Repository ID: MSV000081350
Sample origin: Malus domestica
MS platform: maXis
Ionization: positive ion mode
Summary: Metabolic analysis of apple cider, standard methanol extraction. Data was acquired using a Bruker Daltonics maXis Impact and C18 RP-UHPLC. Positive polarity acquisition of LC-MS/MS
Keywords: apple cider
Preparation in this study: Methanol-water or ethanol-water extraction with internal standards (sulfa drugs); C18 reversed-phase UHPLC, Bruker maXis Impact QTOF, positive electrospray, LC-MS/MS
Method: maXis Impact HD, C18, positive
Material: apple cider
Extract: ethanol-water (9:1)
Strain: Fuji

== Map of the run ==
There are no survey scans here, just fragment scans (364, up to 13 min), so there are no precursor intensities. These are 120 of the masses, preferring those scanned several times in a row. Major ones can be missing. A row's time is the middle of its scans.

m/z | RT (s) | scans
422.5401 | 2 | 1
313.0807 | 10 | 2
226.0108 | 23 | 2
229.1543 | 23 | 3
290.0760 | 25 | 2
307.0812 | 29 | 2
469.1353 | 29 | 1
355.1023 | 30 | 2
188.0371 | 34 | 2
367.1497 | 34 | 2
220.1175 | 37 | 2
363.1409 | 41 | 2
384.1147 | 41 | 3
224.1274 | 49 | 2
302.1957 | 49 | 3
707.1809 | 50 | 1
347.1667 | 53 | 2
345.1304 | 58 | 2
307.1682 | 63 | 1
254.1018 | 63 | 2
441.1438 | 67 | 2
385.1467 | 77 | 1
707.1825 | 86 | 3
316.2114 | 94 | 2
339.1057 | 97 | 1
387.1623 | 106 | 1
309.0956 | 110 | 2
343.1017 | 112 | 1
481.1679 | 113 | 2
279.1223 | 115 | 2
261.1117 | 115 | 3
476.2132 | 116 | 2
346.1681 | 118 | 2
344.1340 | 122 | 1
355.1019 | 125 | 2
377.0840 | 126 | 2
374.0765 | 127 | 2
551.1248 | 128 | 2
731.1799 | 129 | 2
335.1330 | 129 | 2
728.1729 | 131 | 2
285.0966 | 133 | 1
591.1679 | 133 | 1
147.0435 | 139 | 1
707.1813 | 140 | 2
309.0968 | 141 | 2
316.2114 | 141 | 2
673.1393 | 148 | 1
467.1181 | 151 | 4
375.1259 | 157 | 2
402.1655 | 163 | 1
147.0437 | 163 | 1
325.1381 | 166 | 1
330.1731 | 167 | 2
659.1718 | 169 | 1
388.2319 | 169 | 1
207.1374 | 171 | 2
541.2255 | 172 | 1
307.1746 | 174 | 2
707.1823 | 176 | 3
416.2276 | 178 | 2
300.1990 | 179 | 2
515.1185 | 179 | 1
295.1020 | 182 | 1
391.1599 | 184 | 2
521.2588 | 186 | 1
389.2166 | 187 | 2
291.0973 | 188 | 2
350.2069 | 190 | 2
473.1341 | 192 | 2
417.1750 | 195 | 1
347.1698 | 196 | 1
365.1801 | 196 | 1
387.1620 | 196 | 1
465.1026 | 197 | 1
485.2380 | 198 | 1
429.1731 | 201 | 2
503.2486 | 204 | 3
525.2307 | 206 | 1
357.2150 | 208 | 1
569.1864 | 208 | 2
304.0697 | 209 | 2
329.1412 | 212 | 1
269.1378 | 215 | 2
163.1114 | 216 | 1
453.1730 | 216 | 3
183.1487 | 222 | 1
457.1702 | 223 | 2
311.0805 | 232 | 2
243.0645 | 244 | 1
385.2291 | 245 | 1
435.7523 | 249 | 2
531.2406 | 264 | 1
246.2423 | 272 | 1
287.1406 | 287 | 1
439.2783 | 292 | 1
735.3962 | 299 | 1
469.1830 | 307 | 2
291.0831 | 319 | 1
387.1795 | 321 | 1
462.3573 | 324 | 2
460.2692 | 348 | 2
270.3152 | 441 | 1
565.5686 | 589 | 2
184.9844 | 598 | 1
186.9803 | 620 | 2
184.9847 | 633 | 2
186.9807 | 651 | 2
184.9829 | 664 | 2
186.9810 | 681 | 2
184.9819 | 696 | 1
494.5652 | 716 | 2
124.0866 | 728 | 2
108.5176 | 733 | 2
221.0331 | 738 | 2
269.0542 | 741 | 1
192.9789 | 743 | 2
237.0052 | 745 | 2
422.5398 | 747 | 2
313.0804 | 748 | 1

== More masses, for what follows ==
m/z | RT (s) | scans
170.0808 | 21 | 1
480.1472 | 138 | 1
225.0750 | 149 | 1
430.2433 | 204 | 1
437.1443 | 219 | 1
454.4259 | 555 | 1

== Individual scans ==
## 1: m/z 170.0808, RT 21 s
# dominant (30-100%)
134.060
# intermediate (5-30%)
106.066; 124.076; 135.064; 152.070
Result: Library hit: pyridoxine; C8H11NO3; [M+H]+; Cc1ncc(CO)c(CO)c1O.
Peak assignments:
- 106.066 C7H8N+
- 124.076 C7H10NO+
- 134.060 C8H8NO+
- 152.070 C8H10NO2+

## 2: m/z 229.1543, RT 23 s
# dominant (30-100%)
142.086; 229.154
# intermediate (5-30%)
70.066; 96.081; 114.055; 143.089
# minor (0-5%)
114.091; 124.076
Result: Tentatively Tmap, CC(C(=O)N1CCCC1C(=O)[O-])[N+](C)(C)C (C11H21N2O3, [M]+).
Ranked candidates:
- 0.69 Tmap, CC(C(=O)N1CCCC1C(=O)[O-])[N+](C)(C)C as [M]+
- 0.03 C[N+](C)(C)CCC(=O)N1CCCC1C(=O)O as [M]+ (in silico)
- 0.28 not listed
Peak assignments:
- 96.081 C6H10N+
- 114.055 C5H8NO2+
- 114.091 C6H12NO+
- 124.076 C7H10NO+
- 142.086 C7H12NO2+
- 229.154 C11H21N2O3+ (precursor)

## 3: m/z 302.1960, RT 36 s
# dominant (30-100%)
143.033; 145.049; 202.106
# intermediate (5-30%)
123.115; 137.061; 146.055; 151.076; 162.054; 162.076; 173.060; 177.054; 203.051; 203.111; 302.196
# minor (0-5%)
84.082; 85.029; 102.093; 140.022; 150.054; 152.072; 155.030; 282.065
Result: Tentatively CC1(C)CC(O)CC(C)(C)N1CCOC(=O)CCC(=O)O (C15H27NO5, [M+H]+). This scan alone may not settle the call.
Ranked candidates for C15H27NO5 [M+H]+:
- 0.69 CC1(C)CC(O)CC(C)(C)N1CCOC(=O)CCC(=O)O
- 0.31 not listed
Peak assignments:
- 85.029 C4H5O2+
- 143.033 C6H7O4+
- 145.049 C6H9O4+
- 150.054 C8H8NO2+
- 162.054 C9H8NO2+
- 162.076 C6H12NO4+
- 202.106 C9H16NO4+
- 302.196 C15H28NO5+ (precursor)

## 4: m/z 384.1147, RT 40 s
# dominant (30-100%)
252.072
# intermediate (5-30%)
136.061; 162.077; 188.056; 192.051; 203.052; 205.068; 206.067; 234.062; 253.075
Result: Putatively S-N6-succinyladenosine (C14H17N5O8, [M+H]+): O=C(O)CC(Nc1ncnc2c1ncn2C1OC(CO)C(O)C1O)C(=O)O. Compound class: Nucleosides, nucleotides, and analogues > Purine nucleosides.
Peak assignments:
- 136.061 C5H6N5+ protonated adenine
- 162.077 C7H8N5+
- 192.051 C7H6N5O2+
- 206.067 C8H8N5O2+
- 234.062 C9H8N5O3+
- 252.072 C9H10N5O4+ (piece *n1cnc2c(NC(CC(=O)O)C(=O)O)ncnc21)

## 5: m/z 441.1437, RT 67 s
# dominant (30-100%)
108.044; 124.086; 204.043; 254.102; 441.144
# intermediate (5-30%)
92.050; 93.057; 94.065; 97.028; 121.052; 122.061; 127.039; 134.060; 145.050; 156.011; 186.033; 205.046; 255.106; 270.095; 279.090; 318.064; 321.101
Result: [M+H]+ of C18H24N4O7S, probably Cc1cc(C)nc(NS(=O)(=O)c2ccc(NC3OC(CO)C(O)C(O)C3O)cc2)n1. Class: Benzene and substituted derivatives.
Ranked candidates for C18H24N4O7S [M+H]+:
- 0.77 Cc1cc(C)nc(NS(=O)(=O)c2ccc(NC3OC(CO)C(O)C(O)C3O)cc2)n1
- 0.23 not listed
Peak assignments:
- 92.050 C6H6N+
- 94.065 C6H8N+
- 97.028 C5H5O2+
- 108.044 C6H6NO+
- 124.086 C6H10N3+ (piece *Nc1nc(C)cc(C)n1)
- 127.039 C6H7O3+
- 134.060 C8H8NO+
- 156.011 C6H6NO2S+
- 254.102 C12H16NO5+ (piece *c1ccc(NC2OC(CO)C(O)C(O)C2O)cc1)
- 270.095 C16H16NOS+
- 279.090 C12H15N4O2S+ (piece *Nc1ccc(S(=O)(=O)Nc2nc(C)cc(C)n2)cc1)
- 318.064 C12H16NO7S+ (piece *S(=O)(=O)c1ccc(NC2OC(CO)C(O)C(O)C2O)cc1)
- 441.144 C18H25N4O7S+ (precursor)

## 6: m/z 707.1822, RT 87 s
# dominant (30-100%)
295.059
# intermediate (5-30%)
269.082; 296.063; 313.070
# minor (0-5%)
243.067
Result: Tentatively O=C(OC1CC(O)(C(=O)O)CC(O)C1O)C1=Cc2cc(O)c(O)cc2C(c2ccc(O)c(O)c2)C1C(=O)OC1CC(O)(C(=O)O)CC(O)C1O (C32H34O18, [M+H]+). Class: Aryltetralin lignans.
Ranked candidates for C32H34O18 [M+H]+:
- 0.51 O=C(OC1CC(O)(C(=O)O)CC(O)C1O)C1=Cc2cc(O)c(O)cc2C(c2ccc(O)c(O)c2)C1C(=O)OC1CC(O)(C(=O)O)CC(O)C1O
- 0.04 O=C(C=Cc1cc(O)c2c(c1)C(c1ccc(O)c(O)c1)C(C(=O)OC1CC(O)(C(=O)O)CC(O)C1O)O2)OC1CC(O)(C(=O)O)CC(O)C1O
- 0.04 O=C(C=Cc1ccc(O)c2c1C(C(=O)OC1CC(O)(C(=O)O)CC(O)C1O)C(c1ccc(O)c(O)c1)O2)OC1CC(O)(C(=O)O)CC(O)C1O
- 0.03 O=C(C=Cc1cc(O)c2c(c1)C(C(=O)OC1CC(O)(C(=O)O)CC(O)C1O)C(c1ccc(O)c(O)c1)O2)OC1CC(O)(C(=O)O)CC(O)C1O
- 0.38 not listed
Peak assignments:
- 295.059 C17H11O5+
- 313.070 C17H13O6+

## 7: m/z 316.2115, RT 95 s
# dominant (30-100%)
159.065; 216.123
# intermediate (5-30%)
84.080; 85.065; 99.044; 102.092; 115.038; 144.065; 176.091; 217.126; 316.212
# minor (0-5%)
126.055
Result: Tentatively COC(=O)CCC(=O)OCCN1C(C)(C)CC(O)CC1(C)C (C16H29NO5, [M+H]+).
Ranked candidates for C16H29NO5 [M+H]+:
- 0.64 COC(=O)CCC(=O)OCCN1C(C)(C)CC(O)CC1(C)C
- 0.06 C=C(CC(=O)OC)OOCCN1C(C)(C)CC(O)CC1(C)C
- 0.03 COC(=O)CCC(=O)OCCN1C(C)(C)CCC(O)C1(C)C
- 0.27 not listed
Peak assignments:
- 84.080 C5H10N+
- 85.065 C5H9O+
- 99.044 C5H7O2+
- 102.092 C5H12NO+
- 115.038 C5H7O3+
- 126.055 C6H8NO2+
- 144.065 C6H10NO3+
- 159.065 C7H11O4+
- 176.091 C7H14NO4+
- 216.123 C10H18NO4+
- 316.212 C16H30NO5+ (precursor)

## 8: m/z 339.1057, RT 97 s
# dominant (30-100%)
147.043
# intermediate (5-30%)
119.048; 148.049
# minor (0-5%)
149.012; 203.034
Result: [M+H]+ of C16H18O8; a weak lead is 4-P-Coumaroylquinic acid, O=C(C=Cc1ccc(O)cc1)OC1C(O)CC(O)(C(=O)O)CC1O or something close to it.
Peak assignments:
- 119.048 C8H7O+
- 147.043 C9H7O2+
- 203.034 C11H7O4+

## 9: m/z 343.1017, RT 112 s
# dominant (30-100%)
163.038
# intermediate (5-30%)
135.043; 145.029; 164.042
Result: [M+H]+ of C15H18O9; a weak lead is Caffeic acid hexoside, O=C(C=Cc1ccc(O)c(O)c1)OC1OC(CO)C(O)C(O)C1O or something close to it. Class: Cinnamic acids and derivatives.
Peak assignments:
- 135.043 C8H7O2+
- 145.029 C9H5O2+
- 163.038 C9H7O3+

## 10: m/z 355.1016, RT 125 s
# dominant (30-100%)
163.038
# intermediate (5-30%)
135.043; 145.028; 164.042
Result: [M+H]+, C16H18O9, O=C(C=Cc1ccc(O)c(O)c1)OC1CC(O)(C(=O)O)CC(O)C1O, Chlorogenic Acid [level 2] The spectrum does not separate it from Cryptochlorogenic acid (O=C(C=Cc1ccc(O)c(O)c1)OC1C(O)CC(O)(C(=O)O)CC1O). Class: Organic oxygen compounds / Organooxygen compounds.
Peak assignments:
- 135.043 C8H7O2+
- 145.028 C9H5O2+
- 163.038 C9H7O3+

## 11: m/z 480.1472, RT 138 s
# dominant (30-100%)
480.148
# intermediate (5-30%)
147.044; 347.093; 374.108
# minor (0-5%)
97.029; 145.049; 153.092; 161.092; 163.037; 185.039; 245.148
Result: [M+Na]+ of C20H27NO11; a weak lead is amygdalin, N#CC(OC1OC(COC2OC(CO)C(O)C(O)C2O)C(O)C(O)C1O)c1ccccc1 or something close to it.
Ranked candidates for C20H27NO11 [M+Na]+:
- 0.49 amygdalin, N#CC(OC1OC(COC2OC(CO)C(O)C(O)C2O)C(O)C(O)C1O)c1ccccc1
- 0.11 Eucalyptosin A, N#CC(OC1OC(CO)C(O)C(O)C1OC1OC(CO)C(O)C(O)C1O)c1ccccc1
- 0.40 not listed
Peak assignments:
- 97.029 C5H5O2+
- 145.049 C6H9O4+
- 147.044 C9H7O2+
- 347.093 C12H20NaO10+
- 374.108 C15H20NO10+
- 480.148 C20H27NNaO11+ (precursor)

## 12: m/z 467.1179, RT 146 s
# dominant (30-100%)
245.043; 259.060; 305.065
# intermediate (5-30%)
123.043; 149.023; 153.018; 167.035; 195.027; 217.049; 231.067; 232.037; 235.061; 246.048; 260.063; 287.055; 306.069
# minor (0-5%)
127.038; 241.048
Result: Formula C21H22O12, ion [M+H]+. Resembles Taxifolin 7-glucoside (O=C1c2c(O)cc(OC3OC(CO)C(O)C(O)C3O)cc2OC(c2ccc(O)c(O)c2)C1O) but not peak for peak; possibly an isomer. Could also be Taxifolin-3-glucoside (O=C1c2c(O)cc(O)cc2OC(c2ccc(O)c(O)c2)C1OC1OC(CO)C(O)C(O)C1O).
Peak assignments:
- 123.043 C7H7O2+
- 149.023 C8H5O3+
- 153.018 C7H5O4+
- 195.027 C9H7O5+
- 241.048 C14H9O4+
- 259.060 C14H11O5+
- 287.055 C15H11O6+
- 305.065 C15H13O7+

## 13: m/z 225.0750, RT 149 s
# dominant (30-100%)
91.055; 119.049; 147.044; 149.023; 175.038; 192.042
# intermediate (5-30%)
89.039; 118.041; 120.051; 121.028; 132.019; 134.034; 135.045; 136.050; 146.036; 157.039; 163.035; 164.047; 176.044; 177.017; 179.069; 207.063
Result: Tentative: Sinapic acid (C11H12O5, [M+H]+), COc1cc(C=CC(=O)O)cc(OC)c1O, or a close isomer.
Peak assignments:
- 89.039 C7H5+
- 91.055 C7H7+
- 118.041 C8H6O+•
- 119.049 C8H7O+
- 121.028 C7H5O2+
- 147.044 C9H7O2+
- 149.023 C8H5O3+
- 164.047 C9H8O3+•
- 175.038 C10H7O3+
- 192.042 C10H8O4+•

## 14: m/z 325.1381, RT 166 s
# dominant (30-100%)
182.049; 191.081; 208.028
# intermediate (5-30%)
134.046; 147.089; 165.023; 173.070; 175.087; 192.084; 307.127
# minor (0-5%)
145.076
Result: Tentatively Quinoxalinedione + 2Methyl +, Cc1cc2[nH]c(=O)c(=O)n(CC(O)C(O)C(O)CO)c2cc1C (C15H20N2O6, [M+H]+).

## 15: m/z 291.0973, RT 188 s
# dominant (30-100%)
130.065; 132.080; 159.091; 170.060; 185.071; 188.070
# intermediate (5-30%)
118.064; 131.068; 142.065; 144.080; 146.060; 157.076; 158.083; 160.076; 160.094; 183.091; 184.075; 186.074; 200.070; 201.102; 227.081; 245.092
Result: Tentatively Malonyltryptophan, O=C(O)CC(=O)NC(Cc1c[nH]c2ccccc12)C(=O)O (C14H14N2O5, [M+H]+).
Ranked candidates for C14H14N2O5 [M+H]+:
- 0.67 Malonyltryptophan, O=C(O)CC(=O)NC(Cc1c[nH]c2ccccc12)C(=O)O
- 0.33 not listed
Peak assignments:
- 118.064 C8H8N+
- 130.065 C9H8N+
- 132.080 C9H10N+
- 142.065 C10H8N+
- 144.080 C10H10N+
- 146.060 C9H8NO+
- 157.076 C10H9N2+
- 159.091 C10H11N2+
- 170.060 C11H8NO+
- 183.091 C12H11N2+
- 184.075 C12H10NO+
- 185.071 C11H9N2O+
- 188.070 C11H10NO2+
- 200.070 C12H10NO2+
- 201.102 C12H13N2O+
- 227.081 C13H11N2O2+
- 245.092 C13H13N2O3+

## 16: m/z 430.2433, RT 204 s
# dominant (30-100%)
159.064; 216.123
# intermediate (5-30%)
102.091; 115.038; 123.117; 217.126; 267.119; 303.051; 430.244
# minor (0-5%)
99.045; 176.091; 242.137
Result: [M+H]+ of C21H35NO8, probably COC(=O)CCC(=O)OCCN1C(C)(C)CC(OC(=O)CCC(=O)OC)CC1(C)C. Class: Carboxylic acids and derivatives.
Ranked candidates for C21H35NO8 [M+H]+:
- 0.78 COC(=O)CCC(=O)OCCN1C(C)(C)CC(OC(=O)CCC(=O)OC)CC1(C)C
- 0.22 not listed
Peak assignments:
- 99.045 C5H7O2+
- 102.091 C5H12NO+
- 115.038 C5H7O3+ (piece *C(=O)CCC(=O)OC)
- 123.117 C9H15+
- 159.064 C7H11O4+ (piece *CCOC(=O)CCC(=O)OC)
- 176.091 C7H14NO4+
- 216.123 C10H18NO4+
- 242.137 C12H20NO4+
- 430.244 C21H36NO8+ (precursor)

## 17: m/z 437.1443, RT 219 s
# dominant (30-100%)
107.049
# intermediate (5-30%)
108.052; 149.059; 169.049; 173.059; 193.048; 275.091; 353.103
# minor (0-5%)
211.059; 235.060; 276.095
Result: Neutral formula C21H24O10 ([M+H]+); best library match Phloridzin, SMILES O=C(CCc1ccc(O)cc1)c1c(O)cc(O)cc1OC1OC(CO)C(O)C(O)C1O. Isomers are not excluded. Compound class: Phenylpropanoids and polyketides / Flavonoids.
Peak assignments:
- 107.049 C7H7O+
- 149.059 C9H9O2+
- 169.049 C8H9O4+
- 173.059 C11H9O2+
- 193.048 C10H9O4+
- 211.059 C10H11O5+
- 235.060 C12H11O5+
- 275.091 C15H15O5+

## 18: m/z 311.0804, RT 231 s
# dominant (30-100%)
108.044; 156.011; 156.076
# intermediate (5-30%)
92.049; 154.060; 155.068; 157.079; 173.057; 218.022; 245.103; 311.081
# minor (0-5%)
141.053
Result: [M+H]+ of C12H14N4O4S, probably Sulfadimethoxine, COc1cc(NS(=O)(=O)c2ccc(N)cc2)nc(OC)n1. Class: Benzene and substituted derivatives.
Ranked candidates for C12H14N4O4S [M+H]+:
- 0.79 Sulfadimethoxine, COc1cc(NS(=O)(=O)c2ccc(N)cc2)nc(OC)n1
- 0.09 sulphamoprine, COc1cc(OC)nc(NS(=O)(=O)c2ccc(N)cc2)n1
- 0.05 Sulfadoxine, COc1ncnc(NS(=O)(=O)c2ccc(N)cc2)c1OC
- 0.07 not listed
Peak assignments:
- 92.049 C6H6N+ (piece *c1ccc(N)cc1)
- 108.044 C6H6NO+
- 154.060 C6H8N3O2+ (piece *Nc1cc(OC)nc(OC)n1)
- 156.011 C6H6NO2S+ (piece *S(=O)(=O)c1ccc(N)cc1)
- 156.076 C6H10N3O2+ (piece *Nc1cc(OC)nc(OC)n1)
- 218.022 C6H8N3O4S+ (piece *S(=O)(=O)Nc1cc(OC)nc(OC)n1)
- 245.103 C12H13N4O2+
- 311.081 C12H15N4O4S+ (precursor)

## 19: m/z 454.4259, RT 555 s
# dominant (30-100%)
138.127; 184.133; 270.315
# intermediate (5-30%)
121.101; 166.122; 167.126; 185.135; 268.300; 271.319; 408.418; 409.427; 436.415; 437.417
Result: [M+H]+ of C28H55NO3; a weak lead is 10-(octadecylamino)-10-oxodecanoic acid, CCCCCCCCCCCCCCCCCCNC(=O)CCCCCCCCC(=O)O or something close to it.
Peak assignments:
- 121.101 C9H13+
- 138.127 C9H16N+
- 166.122 C10H16NO+
- 184.133 C10H18NO2+
- 268.300 C18H38N+
- 270.315 C18H40N+
- 408.418 C27H54NO+
- 436.415 C28H54NO2+

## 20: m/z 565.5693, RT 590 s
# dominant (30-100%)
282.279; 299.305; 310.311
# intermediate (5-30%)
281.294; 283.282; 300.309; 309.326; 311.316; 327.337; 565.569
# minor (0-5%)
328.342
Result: [M+H]+ of C36H72N2O2; probably N-[2-(hexadecanoylamino)ethyl]octadecanamide, CCCCCCCCCCCCCCCCCC(=O)NCCNC(=O)CCCCCCCCCCCCCCC or a near isomer. Class: Fatty Acyls.
Peak assignments:
- 281.294 C18H37N2+
- 282.279 C18H36NO+
- 299.305 C18H39N2O+
- 309.326 C20H41N2+
- 310.311 C20H40NO+
- 327.337 C20H43N2O+
- 565.569 C36H73N2O2+ (precursor)

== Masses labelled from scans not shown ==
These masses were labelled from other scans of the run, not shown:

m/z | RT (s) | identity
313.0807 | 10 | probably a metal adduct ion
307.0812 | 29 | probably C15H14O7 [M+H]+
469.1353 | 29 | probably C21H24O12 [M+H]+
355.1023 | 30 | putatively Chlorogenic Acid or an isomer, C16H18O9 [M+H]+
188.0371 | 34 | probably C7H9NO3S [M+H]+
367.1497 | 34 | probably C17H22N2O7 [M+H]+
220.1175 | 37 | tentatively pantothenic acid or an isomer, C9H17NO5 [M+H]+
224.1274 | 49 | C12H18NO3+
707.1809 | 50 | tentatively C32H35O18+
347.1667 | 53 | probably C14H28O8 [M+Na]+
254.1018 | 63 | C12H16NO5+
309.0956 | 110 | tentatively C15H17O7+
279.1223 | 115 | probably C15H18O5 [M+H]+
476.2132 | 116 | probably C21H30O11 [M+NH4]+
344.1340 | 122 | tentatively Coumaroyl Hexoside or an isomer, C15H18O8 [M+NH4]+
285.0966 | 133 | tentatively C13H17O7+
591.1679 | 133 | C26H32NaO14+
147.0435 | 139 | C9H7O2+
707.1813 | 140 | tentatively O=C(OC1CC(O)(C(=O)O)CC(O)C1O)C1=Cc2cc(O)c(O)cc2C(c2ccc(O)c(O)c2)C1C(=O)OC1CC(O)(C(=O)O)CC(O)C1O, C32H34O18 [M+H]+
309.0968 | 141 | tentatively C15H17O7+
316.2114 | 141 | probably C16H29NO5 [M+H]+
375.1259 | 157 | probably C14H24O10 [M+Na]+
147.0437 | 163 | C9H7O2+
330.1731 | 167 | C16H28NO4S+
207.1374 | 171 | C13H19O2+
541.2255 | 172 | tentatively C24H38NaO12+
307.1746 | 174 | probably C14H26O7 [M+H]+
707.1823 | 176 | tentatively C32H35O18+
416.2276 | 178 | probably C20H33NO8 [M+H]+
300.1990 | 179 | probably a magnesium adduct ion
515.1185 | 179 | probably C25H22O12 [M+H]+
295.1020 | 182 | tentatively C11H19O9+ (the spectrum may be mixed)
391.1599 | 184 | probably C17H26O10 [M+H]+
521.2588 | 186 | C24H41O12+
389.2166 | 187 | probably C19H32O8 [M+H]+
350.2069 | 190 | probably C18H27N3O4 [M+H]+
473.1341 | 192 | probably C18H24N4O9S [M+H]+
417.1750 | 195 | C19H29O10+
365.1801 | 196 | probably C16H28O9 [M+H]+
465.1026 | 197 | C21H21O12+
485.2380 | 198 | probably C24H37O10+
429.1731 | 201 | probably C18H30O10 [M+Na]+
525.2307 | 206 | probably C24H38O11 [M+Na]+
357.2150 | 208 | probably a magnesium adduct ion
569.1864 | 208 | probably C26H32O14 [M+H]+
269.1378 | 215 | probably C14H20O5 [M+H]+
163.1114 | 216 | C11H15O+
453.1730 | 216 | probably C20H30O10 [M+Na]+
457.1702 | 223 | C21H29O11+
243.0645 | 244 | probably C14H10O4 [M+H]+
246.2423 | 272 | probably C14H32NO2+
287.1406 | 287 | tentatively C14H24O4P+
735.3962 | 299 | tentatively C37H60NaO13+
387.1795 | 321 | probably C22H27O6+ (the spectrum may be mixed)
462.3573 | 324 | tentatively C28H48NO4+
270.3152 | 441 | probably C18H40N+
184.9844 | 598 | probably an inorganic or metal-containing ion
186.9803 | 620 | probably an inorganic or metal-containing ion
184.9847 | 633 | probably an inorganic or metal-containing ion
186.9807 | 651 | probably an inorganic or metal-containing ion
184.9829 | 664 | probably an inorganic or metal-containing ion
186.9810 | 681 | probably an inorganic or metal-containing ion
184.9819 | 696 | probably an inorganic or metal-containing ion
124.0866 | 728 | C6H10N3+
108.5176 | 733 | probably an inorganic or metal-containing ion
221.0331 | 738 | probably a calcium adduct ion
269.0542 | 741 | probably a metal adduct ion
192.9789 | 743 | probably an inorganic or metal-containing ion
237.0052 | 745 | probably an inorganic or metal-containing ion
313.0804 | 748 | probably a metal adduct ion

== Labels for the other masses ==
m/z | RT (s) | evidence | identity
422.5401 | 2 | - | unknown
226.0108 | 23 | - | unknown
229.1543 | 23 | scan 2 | tentatively Tmap, C11H21N2O3 [M]+
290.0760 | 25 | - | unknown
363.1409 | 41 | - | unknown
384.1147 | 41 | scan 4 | putatively S-N6-succinyladenosine, C14H17N5O8 [M+H]+
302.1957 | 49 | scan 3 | tentatively CC1(C)CC(O)CC(C)(C)N1CCOC(=O)CCC(=O)O, C15H27NO5 [M+H]+, usually a lab contaminant
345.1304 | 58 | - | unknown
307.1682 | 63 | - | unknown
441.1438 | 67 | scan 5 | likely Cc1cc(C)nc(NS(=O)(=O)c2ccc(NC3OC(CO)C(O)C(O)C3O)cc2)n1, C18H24N4O7S [M+H]+
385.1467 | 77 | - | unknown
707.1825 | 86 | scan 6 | tentatively O=C(OC1CC(O)(C(=O)O)CC(O)C1O)C1=Cc2cc(O)c(O)cc2C(c2ccc(O)c(O)c2)C1C(=O)OC1CC(O)(C(=O)O)CC(O)C1O, C32H34O18 [M+H]+
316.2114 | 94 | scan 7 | tentatively COC(=O)CCC(=O)OCCN1C(C)(C)CC(O)CC1(C)C, C16H29NO5 [M+H]+, usually a lab contaminant
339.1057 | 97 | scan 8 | tentatively 4-P-Coumaroylquinic acid or an isomer, C16H18O8 [M+H]+
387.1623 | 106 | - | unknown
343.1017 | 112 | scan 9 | tentatively Caffeic acid hexoside or an isomer, C15H18O9 [M+H]+
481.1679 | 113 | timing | probably [M+Na]+ of the molecule that gives 476.2132 (C21H30O11)
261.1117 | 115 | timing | probably [M+H-H2O]+ of the molecule that gives 279.1223 (C15H18O5)
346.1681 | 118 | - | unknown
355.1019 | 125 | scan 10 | putatively Chlorogenic Acid or an isomer, C16H18O9 [M+H]+
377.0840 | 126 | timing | probably [M+Na]+ of the molecule that gives 355.1019 (putatively Chlorogenic Acid or an isomer)
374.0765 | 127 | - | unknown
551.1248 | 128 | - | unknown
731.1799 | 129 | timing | probably [2M+Na]+ of the molecule that gives 355.1019 (putatively Chlorogenic Acid or an isomer)
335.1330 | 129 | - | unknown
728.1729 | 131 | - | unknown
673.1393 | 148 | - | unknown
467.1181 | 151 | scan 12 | tentatively Taxifolin 7-glucoside or an isomer, C21H22O12 [M+H]+
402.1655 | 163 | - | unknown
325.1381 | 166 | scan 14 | tentatively Quinoxalinedione + 2Methyl +, C15H20N2O6 [M+H]+
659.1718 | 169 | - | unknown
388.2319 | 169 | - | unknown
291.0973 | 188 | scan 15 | tentatively Malonyltryptophan, C14H14N2O5 [M+H]+
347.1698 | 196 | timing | probably [M+H-H2O]+ of the molecule that gives 365.1801 (C16H28O9)
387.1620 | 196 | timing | probably [M+Na]+ of the molecule that gives 365.1801 (C16H28O9)
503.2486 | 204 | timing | probably [M+H]+ of the molecule that gives 525.2307 (C24H38O11)
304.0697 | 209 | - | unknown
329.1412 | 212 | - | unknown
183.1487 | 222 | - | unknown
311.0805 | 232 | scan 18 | likely Sulfadimethoxine, C12H14N4O4S [M+H]+, often an added standard
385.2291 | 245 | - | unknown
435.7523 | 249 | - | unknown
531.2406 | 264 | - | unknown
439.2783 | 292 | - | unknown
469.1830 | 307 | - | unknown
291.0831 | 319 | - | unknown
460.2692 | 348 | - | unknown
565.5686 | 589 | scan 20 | likely N-[2-(hexadecanoylamino)ethyl]octadecanamide or an isomer, C36H72N2O2 [M+H]+, usually a lab contaminant
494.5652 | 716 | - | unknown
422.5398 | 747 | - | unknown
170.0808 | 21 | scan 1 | putatively pyridoxine, C8H11NO3 [M+H]+
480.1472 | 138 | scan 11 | tentatively amygdalin or an isomer, C20H27NO11 [M+Na]+
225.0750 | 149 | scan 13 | tentatively Sinapic acid or an isomer, C11H12O5 [M+H]+
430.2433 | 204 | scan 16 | likely COC(=O)CCC(=O)OCCN1C(C)(C)CC(OC(=O)CCC(=O)OC)CC1(C)C, C21H35NO8 [M+H]+, usually a lab contaminant
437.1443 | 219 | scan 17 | putatively Phloridzin or an isomer, C21H24O10 [M+H]+
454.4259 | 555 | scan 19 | tentatively 10-(octadecylamino)-10-oxodecanoic acid or an isomer, C28H55NO3 [M+H]+, usually a lab contaminant

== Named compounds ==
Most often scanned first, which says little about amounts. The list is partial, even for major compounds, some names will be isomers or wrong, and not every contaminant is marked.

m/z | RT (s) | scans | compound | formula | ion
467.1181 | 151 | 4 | tentatively Taxifolin 7-glucoside or an isomer | C21H22O12 | [M+H]+
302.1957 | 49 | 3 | tentatively CC1(C)CC(O)CC(C)(C)N1CCOC(=O)CCC(=O)O, usually a lab contaminant | C15H27NO5 | [M+H]+
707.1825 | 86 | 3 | tentatively O=C(OC1CC(O)(C(=O)O)CC(O)C1O)C1=Cc2cc(O)c(O)cc2C(c2ccc(O)c(O)c2)C1C(=O)OC1CC(O)(C(=O)O)CC(O)C1O | C32H34O18 | [M+H]+
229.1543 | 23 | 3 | tentatively Tmap | C11H21N2O3 | [M]+
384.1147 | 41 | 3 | putatively S-N6-succinyladenosine | C14H17N5O8 | [M+H]+
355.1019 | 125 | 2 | putatively Chlorogenic Acid or an isomer | C16H18O9 | [M+H]+
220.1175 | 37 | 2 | tentatively pantothenic acid or an isomer | C9H17NO5 | [M+H]+
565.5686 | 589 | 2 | likely N-[2-(hexadecanoylamino)ethyl]octadecanamide or an isomer, usually a lab contaminant | C36H72N2O2 | [M+H]+
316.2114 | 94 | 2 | tentatively COC(=O)CCC(=O)OCCN1C(C)(C)CC(O)CC1(C)C, usually a lab contaminant | C16H29NO5 | [M+H]+
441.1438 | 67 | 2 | likely Cc1cc(C)nc(NS(=O)(=O)c2ccc(NC3OC(CO)C(O)C(O)C3O)cc2)n1 | C18H24N4O7S | [M+H]+
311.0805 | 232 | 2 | likely Sulfadimethoxine, often an added standard | C12H14N4O4S | [M+H]+
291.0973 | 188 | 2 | tentatively Malonyltryptophan | C14H14N2O5 | [M+H]+
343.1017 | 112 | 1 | tentatively Caffeic acid hexoside or an isomer | C15H18O9 | [M+H]+
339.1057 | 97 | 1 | tentatively 4-P-Coumaroylquinic acid or an isomer | C16H18O8 | [M+H]+
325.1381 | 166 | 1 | tentatively Quinoxalinedione + 2Methyl + | C15H20N2O6 | [M+H]+
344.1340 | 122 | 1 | tentatively Coumaroyl Hexoside or an isomer | C15H18O8 | [M+NH4]+
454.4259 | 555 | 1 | tentatively 10-(octadecylamino)-10-oxodecanoic acid or an isomer, usually a lab contaminant | C28H55NO3 | [M+H]+
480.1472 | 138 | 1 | tentatively amygdalin or an isomer | C20H27NO11 | [M+Na]+
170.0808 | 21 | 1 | putatively pyridoxine | C8H11NO3 | [M+H]+
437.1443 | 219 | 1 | putatively Phloridzin or an isomer | C21H24O10 | [M+H]+
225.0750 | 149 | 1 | tentatively Sinapic acid or an isomer | C11H12O5 | [M+H]+
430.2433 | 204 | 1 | likely COC(=O)CCC(=O)OCCN1C(C)(C)CC(OC(=O)CCC(=O)OC)CC1(C)C, usually a lab contaminant | C21H35NO8 | [M+H]+